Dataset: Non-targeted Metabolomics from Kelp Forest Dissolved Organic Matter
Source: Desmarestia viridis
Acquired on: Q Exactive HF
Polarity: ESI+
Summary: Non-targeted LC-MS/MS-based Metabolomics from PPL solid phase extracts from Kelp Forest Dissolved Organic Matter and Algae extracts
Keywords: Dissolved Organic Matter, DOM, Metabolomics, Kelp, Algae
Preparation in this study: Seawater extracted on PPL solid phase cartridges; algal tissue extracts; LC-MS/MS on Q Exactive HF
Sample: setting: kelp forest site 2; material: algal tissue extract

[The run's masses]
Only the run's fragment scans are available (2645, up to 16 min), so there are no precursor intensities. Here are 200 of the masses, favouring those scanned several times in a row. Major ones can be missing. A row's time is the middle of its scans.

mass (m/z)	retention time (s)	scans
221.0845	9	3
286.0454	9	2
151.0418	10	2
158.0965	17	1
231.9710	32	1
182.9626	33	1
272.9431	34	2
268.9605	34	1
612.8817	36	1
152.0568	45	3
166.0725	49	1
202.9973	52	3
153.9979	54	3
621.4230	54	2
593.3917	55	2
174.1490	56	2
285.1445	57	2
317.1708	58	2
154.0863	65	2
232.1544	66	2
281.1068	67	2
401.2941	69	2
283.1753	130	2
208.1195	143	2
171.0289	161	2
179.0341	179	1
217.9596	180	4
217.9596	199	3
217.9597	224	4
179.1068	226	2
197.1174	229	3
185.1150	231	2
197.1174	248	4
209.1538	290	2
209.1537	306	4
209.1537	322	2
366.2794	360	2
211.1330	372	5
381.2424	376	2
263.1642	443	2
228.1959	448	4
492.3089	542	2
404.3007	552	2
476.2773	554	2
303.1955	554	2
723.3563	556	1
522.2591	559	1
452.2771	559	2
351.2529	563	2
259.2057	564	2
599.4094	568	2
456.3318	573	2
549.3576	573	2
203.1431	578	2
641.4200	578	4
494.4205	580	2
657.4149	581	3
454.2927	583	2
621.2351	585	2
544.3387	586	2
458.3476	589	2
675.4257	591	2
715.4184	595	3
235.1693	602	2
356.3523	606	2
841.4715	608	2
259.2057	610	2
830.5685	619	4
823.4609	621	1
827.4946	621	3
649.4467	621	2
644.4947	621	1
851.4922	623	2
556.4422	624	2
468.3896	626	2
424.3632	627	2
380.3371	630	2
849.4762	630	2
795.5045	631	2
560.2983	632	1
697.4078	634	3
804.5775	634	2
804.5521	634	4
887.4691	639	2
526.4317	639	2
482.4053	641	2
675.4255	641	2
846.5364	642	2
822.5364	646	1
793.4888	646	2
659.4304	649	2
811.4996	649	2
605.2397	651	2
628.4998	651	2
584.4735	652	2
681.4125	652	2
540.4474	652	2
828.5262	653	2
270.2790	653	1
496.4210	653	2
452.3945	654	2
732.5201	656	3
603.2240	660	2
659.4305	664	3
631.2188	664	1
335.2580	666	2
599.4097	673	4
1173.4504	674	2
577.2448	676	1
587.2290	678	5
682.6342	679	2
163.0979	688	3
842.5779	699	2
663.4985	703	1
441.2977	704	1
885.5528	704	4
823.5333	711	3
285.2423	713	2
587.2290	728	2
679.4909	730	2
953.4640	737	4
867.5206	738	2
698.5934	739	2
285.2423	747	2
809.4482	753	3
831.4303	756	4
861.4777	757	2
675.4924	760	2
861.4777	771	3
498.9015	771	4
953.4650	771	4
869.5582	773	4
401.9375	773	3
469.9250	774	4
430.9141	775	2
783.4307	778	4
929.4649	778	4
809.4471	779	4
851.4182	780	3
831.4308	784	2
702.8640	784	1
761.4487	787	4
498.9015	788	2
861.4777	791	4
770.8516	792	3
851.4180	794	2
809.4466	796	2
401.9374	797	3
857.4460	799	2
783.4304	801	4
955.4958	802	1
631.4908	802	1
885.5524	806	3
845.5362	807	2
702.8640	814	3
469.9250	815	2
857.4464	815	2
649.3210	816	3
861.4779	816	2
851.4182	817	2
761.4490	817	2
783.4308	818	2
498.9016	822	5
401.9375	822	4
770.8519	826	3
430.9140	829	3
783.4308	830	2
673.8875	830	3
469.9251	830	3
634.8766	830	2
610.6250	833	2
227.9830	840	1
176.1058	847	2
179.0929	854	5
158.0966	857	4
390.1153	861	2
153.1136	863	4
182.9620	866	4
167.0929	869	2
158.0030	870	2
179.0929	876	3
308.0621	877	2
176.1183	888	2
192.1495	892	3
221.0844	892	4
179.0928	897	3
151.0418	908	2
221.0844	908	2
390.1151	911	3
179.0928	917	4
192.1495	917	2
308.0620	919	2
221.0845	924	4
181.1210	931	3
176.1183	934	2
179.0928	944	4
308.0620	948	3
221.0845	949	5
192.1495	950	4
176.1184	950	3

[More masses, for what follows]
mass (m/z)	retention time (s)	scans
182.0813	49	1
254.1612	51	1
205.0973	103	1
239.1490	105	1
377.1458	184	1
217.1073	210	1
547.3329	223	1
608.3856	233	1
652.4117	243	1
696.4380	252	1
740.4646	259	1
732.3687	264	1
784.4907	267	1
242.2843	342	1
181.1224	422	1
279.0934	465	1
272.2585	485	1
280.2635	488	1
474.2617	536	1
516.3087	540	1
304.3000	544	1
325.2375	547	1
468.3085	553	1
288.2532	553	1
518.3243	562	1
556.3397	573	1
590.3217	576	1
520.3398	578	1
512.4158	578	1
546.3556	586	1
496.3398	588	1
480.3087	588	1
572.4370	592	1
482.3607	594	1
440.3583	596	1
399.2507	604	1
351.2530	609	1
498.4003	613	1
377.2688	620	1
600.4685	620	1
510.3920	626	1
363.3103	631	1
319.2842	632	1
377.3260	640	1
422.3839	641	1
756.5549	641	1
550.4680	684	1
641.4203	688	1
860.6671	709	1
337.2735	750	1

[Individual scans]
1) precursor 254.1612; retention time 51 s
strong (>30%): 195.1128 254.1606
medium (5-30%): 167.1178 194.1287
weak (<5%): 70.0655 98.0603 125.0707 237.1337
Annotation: [M+H]+ of C11H19N5O2; a weak lead is Verpacamide A, NC(N)=NCCCC1NC(=O)C2CCCN2C1=O or something close to it. (p = 0.60). Likely class: Carboxylic acids and derivatives.
Peak assignments:
167.1178: C9H15N2O+
194.1287: C10H16N3O+
195.1128: C10H15N2O2+
254.1606: precursor

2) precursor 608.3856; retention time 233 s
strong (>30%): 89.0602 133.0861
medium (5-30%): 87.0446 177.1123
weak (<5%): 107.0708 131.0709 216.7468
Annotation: C26H54O14, seen as [M+NH4]+; assigned to HO-PEG13-OH, OCCOCCOCCOCCOCCOCCOCCOCCOCCOCCOCCOCCOCCO. (p = 0.97). Likely class: Organooxygen compounds.
Ranked candidates for C26H54O14 [M+NH4]+:
HO-PEG13-OH, OCCOCCOCCOCCOCCOCCOCCOCCOCCOCCOCCOCCOCCO (0.97)
something else (0.03)
Peak assignments:
87.0446: C4H7O2+
89.0602: C4H9O2+
133.0861: C6H13O3+
177.1123: C8H17O4+

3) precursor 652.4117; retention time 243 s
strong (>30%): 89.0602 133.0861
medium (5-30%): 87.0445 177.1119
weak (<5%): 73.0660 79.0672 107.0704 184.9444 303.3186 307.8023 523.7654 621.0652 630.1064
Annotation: [M+NH4]+ of C28H58O15, probably HO-PEG14-OH, OCCOCCOCCOCCOCCOCCOCCOCCOCCOCCOCCOCCOCCOCCO. (p = 0.85). Likely class: Organooxygen compounds.
Ranked candidates for C28H58O15 [M+NH4]+:
HO-PEG14-OH, OCCOCCOCCOCCOCCOCCOCCOCCOCCOCCOCCOCCOCCOCCO (0.85)
something else (0.15)
Peak assignments:
87.0445: C4H7O2+
89.0602: C4H9O2+
133.0861: C6H13O3+
177.1119: C8H17O4+

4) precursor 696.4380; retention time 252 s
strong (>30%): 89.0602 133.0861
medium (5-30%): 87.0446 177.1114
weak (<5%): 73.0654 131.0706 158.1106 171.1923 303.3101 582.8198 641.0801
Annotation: [M+NH4]+ of C30H62O16, probably HO-PEG15-OH, OCCOCCOCCOCCOCCOCCOCCOCCOCCOCCOCCOCCOCCOCCOCCO. (p = 0.88). Likely class: Organooxygen compounds.
Ranked candidates for C30H62O16 [M+NH4]+:
HO-PEG15-OH, OCCOCCOCCOCCOCCOCCOCCOCCOCCOCCOCCOCCOCCOCCOCCO (0.88)
something else (0.12)
Peak assignments:
73.0654: C4H9O+
87.0446: C4H7O2+
89.0602: C4H9O2+
133.0861: C6H13O3+

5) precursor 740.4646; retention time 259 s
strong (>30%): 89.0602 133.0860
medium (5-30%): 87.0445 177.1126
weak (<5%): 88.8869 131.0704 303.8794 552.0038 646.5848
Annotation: [M+NH4]+ of C32H66O17, probably HO-PEG16-OH, OCCOCCOCCOCCOCCOCCOCCOCCOCCOCCOCCOCCOCCOCCOCCOCCO. (p = 0.83). Likely class: Organooxygen compounds.
Ranked candidates for C32H66O17 [M+NH4]+:
HO-PEG16-OH, OCCOCCOCCOCCOCCOCCOCCOCCOCCOCCOCCOCCOCCOCCOCCOCCO (0.83)
something else (0.17)
Peak assignments:
87.0445: C4H7O2+
89.0602: C4H9O2+
133.0860: C6H13O3+
177.1126: C8H17O4+

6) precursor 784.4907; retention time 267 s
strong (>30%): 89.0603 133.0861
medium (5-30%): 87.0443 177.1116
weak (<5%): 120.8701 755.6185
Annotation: [M+NH4]+ of C34H70O18, probably HO-PEG17-OH, OCCOCCOCCOCCOCCOCCOCCOCCOCCOCCOCCOCCOCCOCCOCCOCCOCCO. (p = 0.87).
Ranked candidates for C34H70O18 [M+NH4]+:
HO-PEG17-OH, OCCOCCOCCOCCOCCOCCOCCOCCOCCOCCOCCOCCOCCOCCOCCOCCOCCO (0.87)
something else (0.13)
Peak assignments:
87.0443: C4H7O2+
89.0603: C4H9O2+
133.0861: C6H13O3+

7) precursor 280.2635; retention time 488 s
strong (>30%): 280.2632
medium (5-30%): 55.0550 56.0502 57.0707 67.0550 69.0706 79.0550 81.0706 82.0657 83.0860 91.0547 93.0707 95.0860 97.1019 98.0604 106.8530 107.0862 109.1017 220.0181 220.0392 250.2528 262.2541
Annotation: Tentatively the lipid SPB 18:2;O2 (C18H35NO2, [M+H-H2O]+). (p = 0.65).
Peak assignments:
55.0550: C4H7+
56.0502: C3H6N+
57.0707: C4H9+
67.0550: C5H7+
69.0706: C5H9+
79.0550: C6H7+
81.0706: C6H9+
82.0657: C5H8N+
83.0860: C6H11+
91.0547: C7H7+
93.0707: C7H9+
95.0860: C7H11+
97.1019: C7H13+
98.0604: C5H8NO+
107.0862: C8H11+
109.1017: C8H13+
262.2541: C18H32N+
280.2632: precursor

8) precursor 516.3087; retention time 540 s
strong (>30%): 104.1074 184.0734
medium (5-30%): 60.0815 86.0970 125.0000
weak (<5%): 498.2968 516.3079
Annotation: lysophosphatidylcholine; LPC 18:4; C26H46NO7P; [M+H]+.
Peak assignments:
60.0815: C3H10N+
86.0970: C5H12N+
104.1074: C5H14NO+
125.0000: C2H6O4P+
184.0734: C5H15NO4P+
516.3079: precursor

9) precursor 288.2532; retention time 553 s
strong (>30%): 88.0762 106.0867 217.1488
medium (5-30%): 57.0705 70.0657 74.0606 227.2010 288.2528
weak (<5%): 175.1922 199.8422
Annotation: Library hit: Lauryl diethanolamide; C16H33NO3; [M+H]+; CCCCCCCCCCCC(=O)N(CCO)CCO. Chain, branch and double-bond positions are not determined.
Peak assignments:
57.0705: C4H9+
70.0657: C4H8N+
88.0762: C4H10NO+
106.0867: C4H12NO2+
227.2010: C14H27O2+
288.2528: precursor

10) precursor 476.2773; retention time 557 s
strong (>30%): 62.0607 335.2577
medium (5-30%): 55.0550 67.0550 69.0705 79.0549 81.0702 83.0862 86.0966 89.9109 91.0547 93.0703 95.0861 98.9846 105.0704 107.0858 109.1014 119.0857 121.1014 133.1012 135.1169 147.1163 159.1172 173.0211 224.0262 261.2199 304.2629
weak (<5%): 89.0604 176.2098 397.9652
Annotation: Fragments are those of a lysophosphatidylethanolamine. Mass fits LPE 18:3, C23H42NO7P, as [M+H]+.
Peak assignments:
55.0550: C4H7+
62.0607: C2H8NO+
67.0550: C5H7+
69.0705: C5H9+
79.0549: C6H7+
81.0702: C6H9+
83.0862: C6H11+
89.0604: C4H9O2+
91.0547: C7H7+
93.0703: C7H9+
95.0861: C7H11+
98.9846: H4O4P+
105.0704: C8H9+
107.0858: C8H11+
109.1014: C8H13+
119.0857: C9H11+
121.1014: C9H13+
133.1012: C10H13+
135.1169: C10H15+
159.1172: C12H15+
173.0211: C3H10O6P+

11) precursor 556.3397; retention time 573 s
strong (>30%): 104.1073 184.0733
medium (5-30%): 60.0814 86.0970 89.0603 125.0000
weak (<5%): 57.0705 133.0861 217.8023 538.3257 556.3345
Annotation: LPC 21:5, C29H50NO7P, [M+H]+; lysophosphatidylcholine by its class-specific fragments.
Peak assignments:
60.0814: C3H10N+
86.0970: C5H12N+
104.1073: C5H14NO+
125.0000: C2H6O4P+
184.0733: C5H15NO4P+

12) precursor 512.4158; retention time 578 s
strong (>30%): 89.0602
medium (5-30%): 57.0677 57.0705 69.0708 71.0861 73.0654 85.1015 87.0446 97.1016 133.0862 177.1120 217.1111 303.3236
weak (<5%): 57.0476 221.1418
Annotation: [M+NH4]+ of C26H54O8; a weak lead is Dodecylheptaglycol, CCCCCCCCCCCCOCCOCCOCCOCCOCCOCCOCCO or something close to it. (p = 0.50). Likely class: Organooxygen compounds.
Peak assignments:
57.0705: C4H9+
69.0708: C5H9+
71.0861: C5H11+
73.0654: C4H9O+
85.1015: C6H13+
87.0446: C4H7O2+
89.0602: C4H9O2+
97.1016: C7H13+
133.0862: C6H13O3+
177.1120: C8H17O4+

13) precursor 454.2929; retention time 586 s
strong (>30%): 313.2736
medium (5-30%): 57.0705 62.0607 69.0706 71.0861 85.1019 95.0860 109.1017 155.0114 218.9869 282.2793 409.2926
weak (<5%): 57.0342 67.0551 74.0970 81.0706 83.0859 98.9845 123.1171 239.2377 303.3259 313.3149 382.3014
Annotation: lysophosphatidylethanolamine; LPE 16:0; C21H44NO7P; [M+H]+.
Peak assignments:
57.0705: C4H9+
62.0607: C2H8NO+
69.0706: C5H9+
71.0861: C5H11+
81.0706: C6H9+
83.0859: C6H11+
85.1019: C6H13+
95.0860: C7H11+
109.1017: C8H13+
155.0114: C3H8O5P+
282.2793: C18H36NO+

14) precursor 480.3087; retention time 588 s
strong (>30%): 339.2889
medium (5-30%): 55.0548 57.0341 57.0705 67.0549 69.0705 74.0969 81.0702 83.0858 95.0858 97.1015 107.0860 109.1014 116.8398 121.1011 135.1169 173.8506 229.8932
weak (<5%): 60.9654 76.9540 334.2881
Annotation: LPE 18:1, C23H46NO7P, [M+H]+; lysophosphatidylethanolamine by its class-specific fragments.
Peak assignments:
55.0548: C4H7+
57.0341: C3H5O+
57.0705: C4H9+
67.0549: C5H7+
69.0705: C5H9+
74.0969: C4H12N+
81.0702: C6H9+
83.0858: C6H11+
95.0858: C7H11+
97.1015: C7H13+
107.0860: C8H11+
109.1014: C8H13+
121.1011: C9H13+
135.1169: C10H15+

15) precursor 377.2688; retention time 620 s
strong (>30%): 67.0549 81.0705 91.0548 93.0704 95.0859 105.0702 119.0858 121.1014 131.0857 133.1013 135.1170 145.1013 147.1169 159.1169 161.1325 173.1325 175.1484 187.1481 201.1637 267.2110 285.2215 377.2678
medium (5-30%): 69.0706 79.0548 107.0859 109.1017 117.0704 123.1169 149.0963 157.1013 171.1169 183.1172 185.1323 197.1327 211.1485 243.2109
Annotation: Probably MG 20:5, C23H36O4, as [M+H]+. (p = 0.81).
Peak assignments:
67.0549: C5H7+
69.0706: C5H9+
79.0548: C6H7+
81.0705: C6H9+
91.0548: C7H7+
93.0704: C7H9+
95.0859: C7H11+
105.0702: C8H9+
107.0859: C8H11+
109.1017: C8H13+
117.0704: C9H9+
119.0858: C9H11+
121.1014: C9H13+
123.1169: C9H15+
131.0857: C10H11+
133.1013: C10H13+
135.1170: C10H15+
145.1013: C11H13+
147.1169: C11H15+
149.0963: C10H13O+
157.1013: C12H13+
159.1169: C12H15+
161.1325: C12H17+
171.1169: C13H15+
173.1325: C13H17+
175.1484: C13H19+
183.1172: C14H15+
185.1323: C14H17+
187.1481: C14H19+
197.1327: C15H17+
201.1637: C15H21+
243.2109: C18H27+
267.2110: C20H27+
285.2215: C20H29O+
377.2678: precursor

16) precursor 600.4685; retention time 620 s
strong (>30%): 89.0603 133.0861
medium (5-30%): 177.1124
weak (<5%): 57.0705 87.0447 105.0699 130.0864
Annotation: [M+NH4]+ of C30H62O10; probably Polidocanol, CCCCCCCCCCCCOCCOCCOCCOCCOCCOCCOCCOCCOCCO or a near isomer. (p = 0.88). Likely class: Organooxygen compounds.
Peak assignments:
87.0447: C4H7O2+
89.0603: C4H9O2+
133.0861: C6H13O3+
177.1124: C8H17O4+

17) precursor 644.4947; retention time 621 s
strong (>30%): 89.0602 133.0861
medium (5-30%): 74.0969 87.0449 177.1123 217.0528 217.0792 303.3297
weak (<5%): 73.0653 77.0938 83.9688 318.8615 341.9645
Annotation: [M+NH4]+ of C32H66O11; a weak lead is CCCCCCCCCCCCOCCOCCOCCOCCOCCOCCOCCOCCOCCOCCO or something close to it. (p = 0.62).
Peak assignments:
73.0653: C4H9O+
87.0449: C4H7O2+
89.0602: C4H9O2+
133.0861: C6H13O3+
177.1123: C8H17O4+

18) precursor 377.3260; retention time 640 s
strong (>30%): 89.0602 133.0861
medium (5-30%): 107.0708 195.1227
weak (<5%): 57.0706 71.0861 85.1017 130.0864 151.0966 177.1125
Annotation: [M+H]+ of C21H44O5; a weak lead is 2-[2-[2-(2-tridecoxyethoxy)ethoxy]ethoxy]ethanol, CCCCCCCCCCCCCOCCOCCOCCOCCO or something close to it. (p = 0.58). Likely class: Organooxygen compounds.
Peak assignments:
57.0706: C4H9+
71.0861: C5H11+
107.0708: C4H11O3+
151.0966: C6H15O4+
195.1227: C8H19O5+

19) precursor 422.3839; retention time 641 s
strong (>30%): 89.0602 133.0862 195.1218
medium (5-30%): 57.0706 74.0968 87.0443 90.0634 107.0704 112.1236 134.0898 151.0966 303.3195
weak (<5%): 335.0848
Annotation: [M+NH4]+ of C23H48O5; a weak lead is 2-[2-[2-(2-pentadecoxyethoxy)ethoxy]ethoxy]ethanol, CCCCCCCCCCCCCCCOCCOCCOCCOCCO or something close to it. (p = 0.50).
Peak assignments:
57.0706: C4H9+
87.0443: C4H7O2+
107.0704: C4H11O3+
151.0966: C6H15O4+

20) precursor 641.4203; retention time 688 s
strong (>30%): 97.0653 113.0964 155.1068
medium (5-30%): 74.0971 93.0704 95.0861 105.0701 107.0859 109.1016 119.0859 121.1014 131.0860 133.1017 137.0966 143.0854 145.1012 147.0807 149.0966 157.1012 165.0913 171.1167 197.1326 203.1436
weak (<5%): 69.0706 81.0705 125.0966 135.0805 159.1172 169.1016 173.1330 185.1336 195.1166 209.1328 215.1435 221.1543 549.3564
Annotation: [M+H]+ of C42H56O5; best candidate, uncertain: Crassostreaxanthin A acetate, CC(=O)CC1CC(C)C(C)(CC(=O)C(C)=CC=CC(C)=CC=CC=C(C)C=CC=C(C)C#CC2=C(C)CC(OC(C)=O)CC2(C)C)O1. (p = 0.62).
Ranked candidates for C42H56O5 [M+H]+:
Crassostreaxanthin A acetate, CC(=O)CC1CC(C)C(C)(CC(=O)C(C)=CC=CC(C)=CC=CC=C(C)C=CC=C(C)C#CC2=C(C)CC(OC(C)=O)CC2(C)C)O1 (0.62)
something else (0.38)
Peak assignments:
93.0704: C7H9+
95.0861: C7H11+
97.0653: C6H9O+
105.0701: C8H9+
107.0859: C8H11+
109.1016: C8H13+
113.0964: C7H13O+
119.0859: C9H11+
121.1014: C9H13+
131.0860: C10H11+
133.1017: C10H13+
137.0966: C9H13O+
143.0854: C11H11+
145.1012: C11H13+
147.0807: C10H11O+
149.0966: C10H13O+
155.1068: C9H15O2+
157.1012: C12H13+
159.1172: C12H15+
165.0913: C10H13O2+
171.1167: C13H15+
197.1326: C15H17+
203.1436: C14H19O+
209.1328: C16H17+
215.1435: C15H19O+
221.1543: C14H21O2+

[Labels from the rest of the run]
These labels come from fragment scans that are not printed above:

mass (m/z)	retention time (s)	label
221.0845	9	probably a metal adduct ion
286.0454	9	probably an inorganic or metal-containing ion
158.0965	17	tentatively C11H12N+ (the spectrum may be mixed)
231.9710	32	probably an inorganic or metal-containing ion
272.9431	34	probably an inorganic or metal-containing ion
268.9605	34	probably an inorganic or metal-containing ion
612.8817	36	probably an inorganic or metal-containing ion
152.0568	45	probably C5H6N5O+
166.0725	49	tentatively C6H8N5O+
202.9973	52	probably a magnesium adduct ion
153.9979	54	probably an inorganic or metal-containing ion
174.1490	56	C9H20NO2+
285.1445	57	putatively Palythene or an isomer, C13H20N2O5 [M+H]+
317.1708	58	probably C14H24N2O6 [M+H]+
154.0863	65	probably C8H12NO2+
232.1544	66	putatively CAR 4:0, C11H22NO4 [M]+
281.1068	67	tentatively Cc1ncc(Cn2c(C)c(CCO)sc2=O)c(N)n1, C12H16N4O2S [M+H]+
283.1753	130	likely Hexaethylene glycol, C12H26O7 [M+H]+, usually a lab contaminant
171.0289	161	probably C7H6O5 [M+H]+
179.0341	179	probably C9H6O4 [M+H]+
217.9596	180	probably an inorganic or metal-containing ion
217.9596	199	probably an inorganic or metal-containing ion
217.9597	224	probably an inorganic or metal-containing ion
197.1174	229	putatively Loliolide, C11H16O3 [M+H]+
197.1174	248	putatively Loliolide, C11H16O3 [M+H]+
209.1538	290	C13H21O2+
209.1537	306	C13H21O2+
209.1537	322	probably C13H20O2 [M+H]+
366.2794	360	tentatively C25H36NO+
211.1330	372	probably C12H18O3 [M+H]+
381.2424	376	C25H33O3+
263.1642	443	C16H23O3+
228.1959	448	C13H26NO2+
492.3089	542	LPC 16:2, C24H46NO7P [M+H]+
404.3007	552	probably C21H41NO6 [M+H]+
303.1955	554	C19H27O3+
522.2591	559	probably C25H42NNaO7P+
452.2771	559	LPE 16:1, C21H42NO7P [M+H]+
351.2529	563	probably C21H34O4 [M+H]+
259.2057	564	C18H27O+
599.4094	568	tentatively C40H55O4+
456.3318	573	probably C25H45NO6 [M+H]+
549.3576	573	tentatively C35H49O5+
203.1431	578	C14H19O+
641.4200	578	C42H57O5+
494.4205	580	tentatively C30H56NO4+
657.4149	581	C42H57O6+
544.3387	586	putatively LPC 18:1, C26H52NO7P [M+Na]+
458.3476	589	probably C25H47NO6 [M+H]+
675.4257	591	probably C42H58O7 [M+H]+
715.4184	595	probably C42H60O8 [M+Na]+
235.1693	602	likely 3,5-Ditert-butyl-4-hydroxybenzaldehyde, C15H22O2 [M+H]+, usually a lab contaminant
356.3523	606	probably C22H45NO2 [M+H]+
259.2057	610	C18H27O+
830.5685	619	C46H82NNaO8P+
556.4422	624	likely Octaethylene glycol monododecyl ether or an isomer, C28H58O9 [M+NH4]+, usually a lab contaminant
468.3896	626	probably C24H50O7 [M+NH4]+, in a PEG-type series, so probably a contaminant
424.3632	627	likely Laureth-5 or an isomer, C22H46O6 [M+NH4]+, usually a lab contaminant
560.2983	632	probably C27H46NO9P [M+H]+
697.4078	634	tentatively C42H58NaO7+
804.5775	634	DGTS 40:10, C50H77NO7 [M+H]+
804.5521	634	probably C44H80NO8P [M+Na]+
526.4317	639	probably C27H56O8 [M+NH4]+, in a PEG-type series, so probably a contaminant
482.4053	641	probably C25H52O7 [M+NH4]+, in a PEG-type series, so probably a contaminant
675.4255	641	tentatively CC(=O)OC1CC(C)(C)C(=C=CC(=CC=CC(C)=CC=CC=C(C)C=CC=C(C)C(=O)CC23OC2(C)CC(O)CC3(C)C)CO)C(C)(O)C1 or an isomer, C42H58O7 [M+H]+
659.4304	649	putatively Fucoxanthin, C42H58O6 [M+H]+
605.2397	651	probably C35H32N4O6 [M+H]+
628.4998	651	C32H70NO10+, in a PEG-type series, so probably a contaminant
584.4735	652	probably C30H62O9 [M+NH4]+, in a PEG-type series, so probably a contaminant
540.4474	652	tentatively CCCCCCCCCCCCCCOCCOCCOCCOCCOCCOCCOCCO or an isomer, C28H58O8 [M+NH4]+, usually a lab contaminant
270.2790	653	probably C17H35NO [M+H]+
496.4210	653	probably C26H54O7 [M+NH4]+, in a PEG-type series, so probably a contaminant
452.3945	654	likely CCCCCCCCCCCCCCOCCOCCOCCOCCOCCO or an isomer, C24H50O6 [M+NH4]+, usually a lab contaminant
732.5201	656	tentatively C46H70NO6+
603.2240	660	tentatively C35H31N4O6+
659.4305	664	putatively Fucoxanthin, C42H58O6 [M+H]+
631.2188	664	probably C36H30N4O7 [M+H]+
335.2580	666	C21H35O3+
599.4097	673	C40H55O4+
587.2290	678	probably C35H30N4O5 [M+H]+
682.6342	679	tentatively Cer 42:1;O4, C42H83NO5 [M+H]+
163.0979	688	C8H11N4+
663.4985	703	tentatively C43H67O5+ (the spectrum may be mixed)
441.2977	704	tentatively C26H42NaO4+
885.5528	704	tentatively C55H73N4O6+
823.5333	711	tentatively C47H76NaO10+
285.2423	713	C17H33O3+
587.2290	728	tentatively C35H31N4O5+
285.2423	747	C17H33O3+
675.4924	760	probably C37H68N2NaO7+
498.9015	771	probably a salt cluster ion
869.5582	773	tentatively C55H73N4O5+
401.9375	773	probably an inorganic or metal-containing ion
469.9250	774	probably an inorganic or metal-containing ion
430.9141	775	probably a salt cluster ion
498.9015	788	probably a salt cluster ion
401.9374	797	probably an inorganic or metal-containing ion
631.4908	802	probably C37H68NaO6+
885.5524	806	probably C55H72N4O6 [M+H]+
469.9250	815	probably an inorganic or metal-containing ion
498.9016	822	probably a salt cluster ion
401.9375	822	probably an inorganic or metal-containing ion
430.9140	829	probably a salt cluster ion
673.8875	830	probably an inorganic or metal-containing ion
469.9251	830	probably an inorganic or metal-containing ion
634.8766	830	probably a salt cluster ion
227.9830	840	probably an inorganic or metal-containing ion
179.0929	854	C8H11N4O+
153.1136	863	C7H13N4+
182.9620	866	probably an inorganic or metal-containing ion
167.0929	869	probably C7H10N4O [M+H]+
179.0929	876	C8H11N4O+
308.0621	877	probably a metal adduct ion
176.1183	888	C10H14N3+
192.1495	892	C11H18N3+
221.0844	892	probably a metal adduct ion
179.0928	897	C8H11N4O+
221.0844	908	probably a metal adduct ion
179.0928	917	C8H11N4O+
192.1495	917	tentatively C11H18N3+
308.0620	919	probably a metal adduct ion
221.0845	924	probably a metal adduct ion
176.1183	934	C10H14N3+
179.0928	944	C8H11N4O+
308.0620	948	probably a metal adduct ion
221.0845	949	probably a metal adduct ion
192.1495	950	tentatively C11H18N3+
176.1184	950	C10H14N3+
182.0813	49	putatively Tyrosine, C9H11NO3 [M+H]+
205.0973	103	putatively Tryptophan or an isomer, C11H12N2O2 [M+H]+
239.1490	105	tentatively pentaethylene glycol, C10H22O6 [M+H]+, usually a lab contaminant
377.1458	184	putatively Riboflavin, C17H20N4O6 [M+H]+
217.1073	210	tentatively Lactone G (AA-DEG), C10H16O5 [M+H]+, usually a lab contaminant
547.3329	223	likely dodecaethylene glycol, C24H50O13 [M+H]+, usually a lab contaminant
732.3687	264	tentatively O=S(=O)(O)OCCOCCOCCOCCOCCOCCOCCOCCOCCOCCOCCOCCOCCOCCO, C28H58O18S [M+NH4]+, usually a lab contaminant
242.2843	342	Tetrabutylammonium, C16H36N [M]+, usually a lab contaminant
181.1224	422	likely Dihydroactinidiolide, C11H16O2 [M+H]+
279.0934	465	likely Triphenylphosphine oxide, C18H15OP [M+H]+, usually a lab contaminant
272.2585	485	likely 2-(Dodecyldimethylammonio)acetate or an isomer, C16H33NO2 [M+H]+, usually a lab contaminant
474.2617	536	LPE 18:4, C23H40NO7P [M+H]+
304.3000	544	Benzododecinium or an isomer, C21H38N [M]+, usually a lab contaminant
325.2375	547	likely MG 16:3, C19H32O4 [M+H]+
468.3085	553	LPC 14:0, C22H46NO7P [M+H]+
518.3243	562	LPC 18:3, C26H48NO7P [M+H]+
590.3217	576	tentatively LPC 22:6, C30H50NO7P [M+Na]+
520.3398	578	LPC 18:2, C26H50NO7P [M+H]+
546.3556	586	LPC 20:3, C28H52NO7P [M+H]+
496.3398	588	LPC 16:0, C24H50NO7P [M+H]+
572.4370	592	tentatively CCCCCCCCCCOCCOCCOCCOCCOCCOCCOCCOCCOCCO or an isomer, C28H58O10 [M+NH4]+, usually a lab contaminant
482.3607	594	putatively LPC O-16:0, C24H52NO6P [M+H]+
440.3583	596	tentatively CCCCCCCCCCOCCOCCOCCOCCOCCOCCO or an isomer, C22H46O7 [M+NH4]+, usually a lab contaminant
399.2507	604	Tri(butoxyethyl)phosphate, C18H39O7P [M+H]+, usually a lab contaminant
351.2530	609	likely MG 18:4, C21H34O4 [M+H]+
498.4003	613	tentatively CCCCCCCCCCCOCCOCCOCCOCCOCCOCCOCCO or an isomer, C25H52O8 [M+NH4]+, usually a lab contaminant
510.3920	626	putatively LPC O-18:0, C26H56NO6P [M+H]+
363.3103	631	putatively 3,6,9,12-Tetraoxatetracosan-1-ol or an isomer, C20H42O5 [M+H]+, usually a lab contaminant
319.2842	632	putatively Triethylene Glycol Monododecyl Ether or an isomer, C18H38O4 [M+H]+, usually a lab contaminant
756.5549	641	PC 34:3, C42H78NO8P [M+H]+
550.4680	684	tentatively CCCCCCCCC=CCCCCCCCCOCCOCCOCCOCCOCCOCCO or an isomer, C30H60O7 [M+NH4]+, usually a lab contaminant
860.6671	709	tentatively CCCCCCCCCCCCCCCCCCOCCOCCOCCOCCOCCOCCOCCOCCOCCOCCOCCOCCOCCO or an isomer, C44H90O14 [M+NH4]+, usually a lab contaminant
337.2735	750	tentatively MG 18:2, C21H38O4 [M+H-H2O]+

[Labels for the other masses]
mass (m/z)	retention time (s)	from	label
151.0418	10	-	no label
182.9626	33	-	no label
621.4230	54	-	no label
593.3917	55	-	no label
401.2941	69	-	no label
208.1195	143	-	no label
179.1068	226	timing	probably [M+H-H2O]+ of the molecule that gives 197.1174 (putatively Loliolide)
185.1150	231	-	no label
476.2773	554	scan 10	LPE 18:3, C23H42NO7P [M+H]+
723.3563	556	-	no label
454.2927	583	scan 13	LPE 16:0, C21H44NO7P [M+H]+
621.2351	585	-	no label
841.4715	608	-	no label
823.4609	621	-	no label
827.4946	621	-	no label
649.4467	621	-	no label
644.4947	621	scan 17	tentatively CCCCCCCCCCCCOCCOCCOCCOCCOCCOCCOCCOCCOCCOCCO or an isomer, C32H66O11 [M+NH4]+, usually a lab contaminant
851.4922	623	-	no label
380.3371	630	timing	probably [M+NH4]+ of the molecule that gives 363.3103 (putatively 3,6,9,12-Tetraoxatetracosan-1-ol or an isomer), usually a lab contaminant
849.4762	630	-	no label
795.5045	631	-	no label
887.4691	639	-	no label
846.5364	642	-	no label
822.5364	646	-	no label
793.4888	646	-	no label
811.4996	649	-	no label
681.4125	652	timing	probably [M+Na]+ of the molecule that gives 659.4304 (putatively Fucoxanthin)
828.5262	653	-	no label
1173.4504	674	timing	probably [2M+H]+ of the molecule that gives 587.2290 (C35H30N4O5)
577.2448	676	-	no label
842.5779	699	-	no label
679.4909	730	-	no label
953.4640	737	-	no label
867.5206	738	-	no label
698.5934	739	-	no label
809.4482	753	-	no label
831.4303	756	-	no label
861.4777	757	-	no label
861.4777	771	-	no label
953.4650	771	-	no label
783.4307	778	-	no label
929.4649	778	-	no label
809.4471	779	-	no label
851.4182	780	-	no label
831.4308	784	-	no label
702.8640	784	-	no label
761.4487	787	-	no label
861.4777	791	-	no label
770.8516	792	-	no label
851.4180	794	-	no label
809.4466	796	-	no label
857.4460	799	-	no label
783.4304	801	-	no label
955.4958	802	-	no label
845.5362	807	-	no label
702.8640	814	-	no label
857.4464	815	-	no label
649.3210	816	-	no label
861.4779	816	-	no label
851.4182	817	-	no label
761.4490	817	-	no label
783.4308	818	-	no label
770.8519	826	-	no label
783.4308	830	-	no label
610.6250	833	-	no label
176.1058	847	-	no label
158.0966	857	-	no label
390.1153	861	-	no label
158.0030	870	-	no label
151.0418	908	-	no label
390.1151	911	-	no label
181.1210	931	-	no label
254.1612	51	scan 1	tentatively Verpacamide A or an isomer, C11H19N5O2 [M+H]+
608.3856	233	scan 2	HO-PEG13-OH, C26H54O14 [M+NH4]+, usually a lab contaminant
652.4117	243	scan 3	likely HO-PEG14-OH, C28H58O15 [M+NH4]+, usually a lab contaminant
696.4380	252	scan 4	likely HO-PEG15-OH, C30H62O16 [M+NH4]+, usually a lab contaminant
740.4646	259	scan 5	likely HO-PEG16-OH, C32H66O17 [M+NH4]+, usually a lab contaminant
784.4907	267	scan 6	likely HO-PEG17-OH, C34H70O18 [M+NH4]+, usually a lab contaminant
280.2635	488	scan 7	tentatively SPB 18:2;O2, C18H35NO2 [M+H-H2O]+
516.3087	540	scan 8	LPC 18:4, C26H46NO7P [M+H]+
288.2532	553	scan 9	putatively Lauryl diethanolamide or an isomer, C16H33NO3 [M+H]+, usually a lab contaminant
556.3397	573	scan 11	LPC 21:5, C29H50NO7P [M+H]+
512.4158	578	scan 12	tentatively Dodecylheptaglycol or an isomer, C26H54O8 [M+NH4]+, usually a lab contaminant
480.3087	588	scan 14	LPE 18:1, C23H46NO7P [M+H]+
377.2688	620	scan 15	likely MG 20:5, C23H36O4 [M+H]+
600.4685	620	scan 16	likely Polidocanol or an isomer, C30H62O10 [M+NH4]+, usually a lab contaminant
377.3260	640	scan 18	tentatively 2-[2-[2-(2-tridecoxyethoxy)ethoxy]ethoxy]ethanol or an isomer, C21H44O5 [M+H]+, usually a lab contaminant
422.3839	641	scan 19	tentatively 2-[2-[2-(2-pentadecoxyethoxy)ethoxy]ethoxy]ethanol or an isomer, C23H48O5 [M+NH4]+, usually a lab contaminant
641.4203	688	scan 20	tentatively Crassostreaxanthin A acetate, C42H56O5 [M+H]+

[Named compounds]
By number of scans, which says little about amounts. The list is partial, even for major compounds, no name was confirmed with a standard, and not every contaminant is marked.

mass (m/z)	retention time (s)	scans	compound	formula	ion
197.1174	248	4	putatively Loliolide	C11H16O3	[M+H]+
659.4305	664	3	putatively Fucoxanthin	C42H58O6	[M+H]+
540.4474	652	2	tentatively CCCCCCCCCCCCCCOCCOCCOCCOCCOCCOCCOCCO or an isomer, usually a lab contaminant	C28H58O8	[M+NH4]+
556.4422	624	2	likely Octaethylene glycol monododecyl ether or an isomer, usually a lab contaminant	C28H58O9	[M+NH4]+
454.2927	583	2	LPE 16:0	C21H44NO7P	[M+H]+
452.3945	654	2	likely CCCCCCCCCCCCCCOCCOCCOCCOCCOCCO or an isomer, usually a lab contaminant	C24H50O6	[M+NH4]+
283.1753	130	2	likely Hexaethylene glycol, usually a lab contaminant	C12H26O7	[M+H]+
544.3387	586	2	putatively LPC 18:1	C26H52NO7P	[M+Na]+
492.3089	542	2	LPC 16:2	C24H46NO7P	[M+H]+
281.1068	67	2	tentatively Cc1ncc(Cn2c(C)c(CCO)sc2=O)c(N)n1	C12H16N4O2S	[M+H]+
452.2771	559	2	LPE 16:1	C21H42NO7P	[M+H]+
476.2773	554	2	LPE 18:3	C23H42NO7P	[M+H]+
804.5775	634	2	DGTS 40:10	C50H77NO7	[M+H]+
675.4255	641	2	tentatively CC(=O)OC1CC(C)(C)C(=C=CC(=CC=CC(C)=CC=CC=C(C)C=CC=C(C)C(=O)CC23OC2(C)CC(O)CC3(C)C)CO)C(C)(O)C1 or an isomer	C42H58O7	[M+H]+
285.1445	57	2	putatively Palythene or an isomer	C13H20N2O5	[M+H]+
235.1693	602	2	likely 3,5-Ditert-butyl-4-hydroxybenzaldehyde, usually a lab contaminant	C15H22O2	[M+H]+
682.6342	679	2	tentatively Cer 42:1;O4	C42H83NO5	[M+H]+
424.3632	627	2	likely Laureth-5 or an isomer, usually a lab contaminant	C22H46O6	[M+NH4]+
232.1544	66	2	putatively CAR 4:0	C11H22NO4	[M]+
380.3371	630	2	putatively 3,6,9,12-Tetraoxatetracosan-1-ol or an isomer, usually a lab contaminant	C20H42O5	probably [M+NH4]+
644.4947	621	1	tentatively CCCCCCCCCCCCOCCOCCOCCOCCOCCOCCOCCOCCOCCOCCO or an isomer, usually a lab contaminant	C32H66O11	[M+NH4]+
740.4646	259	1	likely HO-PEG16-OH, usually a lab contaminant	C32H66O17	[M+NH4]+
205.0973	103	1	putatively Tryptophan or an isomer	C11H12N2O2	[M+H]+
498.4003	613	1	tentatively CCCCCCCCCCCOCCOCCOCCOCCOCCOCCOCCO or an isomer, usually a lab contaminant	C25H52O8	[M+NH4]+
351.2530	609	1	likely MG 18:4	C21H34O4	[M+H]+
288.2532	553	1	putatively Lauryl diethanolamide or an isomer, usually a lab contaminant	C16H33NO3	[M+H]+
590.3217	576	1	tentatively LPC 22:6	C30H50NO7P	[M+Na]+
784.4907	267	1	likely HO-PEG17-OH, usually a lab contaminant	C34H70O18	[M+NH4]+
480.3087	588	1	LPE 18:1	C23H46NO7P	[M+H]+
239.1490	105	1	tentatively pentaethylene glycol, usually a lab contaminant	C10H22O6	[M+H]+
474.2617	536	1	LPE 18:4	C23H40NO7P	[M+H]+
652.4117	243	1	likely HO-PEG14-OH, usually a lab contaminant	C28H58O15	[M+NH4]+
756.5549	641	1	PC 34:3	C42H78NO8P	[M+H]+
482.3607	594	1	putatively LPC O-16:0	C24H52NO6P	[M+H]+
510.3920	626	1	putatively LPC O-18:0	C26H56NO6P	[M+H]+
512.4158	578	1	tentatively Dodecylheptaglycol or an isomer, usually a lab contaminant	C26H54O8	[M+NH4]+
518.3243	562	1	LPC 18:3	C26H48NO7P	[M+H]+
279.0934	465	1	likely Triphenylphosphine oxide, usually a lab contaminant	C18H15OP	[M+H]+
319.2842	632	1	putatively Triethylene Glycol Monododecyl Ether or an isomer, usually a lab contaminant	C18H38O4	[M+H]+
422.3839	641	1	tentatively 2-[2-[2-(2-pentadecoxyethoxy)ethoxy]ethoxy]ethanol or an isomer, usually a lab contaminant	C23H48O5	[M+NH4]+
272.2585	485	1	likely 2-(Dodecyldimethylammonio)acetate or an isomer, usually a lab contaminant	C16H33NO2	[M+H]+
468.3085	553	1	LPC 14:0	C22H46NO7P	[M+H]+
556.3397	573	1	LPC 21:5	C29H50NO7P	[M+H]+
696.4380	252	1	likely HO-PEG15-OH, usually a lab contaminant	C30H62O16	[M+NH4]+
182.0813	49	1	putatively Tyrosine	C9H11NO3	[M+H]+
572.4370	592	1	tentatively CCCCCCCCCCOCCOCCOCCOCCOCCOCCOCCOCCOCCO or an isomer, usually a lab contaminant	C28H58O10	[M+NH4]+
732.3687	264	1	tentatively O=S(=O)(O)OCCOCCOCCOCCOCCOCCOCCOCCOCCOCCOCCOCCOCCOCCO, usually a lab contaminant	C28H58O18S	[M+NH4]+
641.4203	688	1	tentatively Crassostreaxanthin A acetate	C42H56O5	[M+H]+
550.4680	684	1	tentatively CCCCCCCCC=CCCCCCCCCOCCOCCOCCOCCOCCOCCO or an isomer, usually a lab contaminant	C30H60O7	[M+NH4]+
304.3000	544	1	Benzododecinium or an isomer, usually a lab contaminant	C21H38N	[M]+
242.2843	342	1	Tetrabutylammonium, usually a lab contaminant	C16H36N	[M]+
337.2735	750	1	tentatively MG 18:2	C21H38O4	[M+H-H2O]+
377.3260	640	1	tentatively 2-[2-[2-(2-tridecoxyethoxy)ethoxy]ethoxy]ethanol or an isomer, usually a lab contaminant	C21H44O5	[M+H]+
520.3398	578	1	LPC 18:2	C26H50NO7P	[M+H]+
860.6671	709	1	tentatively CCCCCCCCCCCCCCCCCCOCCOCCOCCOCCOCCOCCOCCOCCOCCOCCOCCOCCOCCO or an isomer, usually a lab contaminant	C44H90O14	[M+NH4]+
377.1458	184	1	putatively Riboflavin	C17H20N4O6	[M+H]+
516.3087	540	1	LPC 18:4	C26H46NO7P	[M+H]+
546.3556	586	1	LPC 20:3	C28H52NO7P	[M+H]+
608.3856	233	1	HO-PEG13-OH, usually a lab contaminant	C26H54O14	[M+NH4]+
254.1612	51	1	tentatively Verpacamide A or an isomer	C11H19N5O2	[M+H]+
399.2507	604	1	Tri(butoxyethyl)phosphate, usually a lab contaminant	C18H39O7P	[M+H]+
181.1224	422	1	likely Dihydroactinidiolide	C11H16O2	[M+H]+
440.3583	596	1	tentatively CCCCCCCCCCOCCOCCOCCOCCOCCOCCO or an isomer, usually a lab contaminant	C22H46O7	[M+NH4]+
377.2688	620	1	likely MG 20:5	C23H36O4	[M+H]+
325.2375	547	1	likely MG 16:3	C19H32O4	[M+H]+
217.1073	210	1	tentatively Lactone G (AA-DEG), usually a lab contaminant	C10H16O5	[M+H]+
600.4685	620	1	likely Polidocanol or an isomer, usually a lab contaminant	C30H62O10	[M+NH4]+
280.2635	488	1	tentatively SPB 18:2;O2	C18H35NO2	[M+H-H2O]+
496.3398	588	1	LPC 16:0	C24H50NO7P	[M+H]+
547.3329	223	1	likely dodecaethylene glycol, usually a lab contaminant	C24H50O13	[M+H]+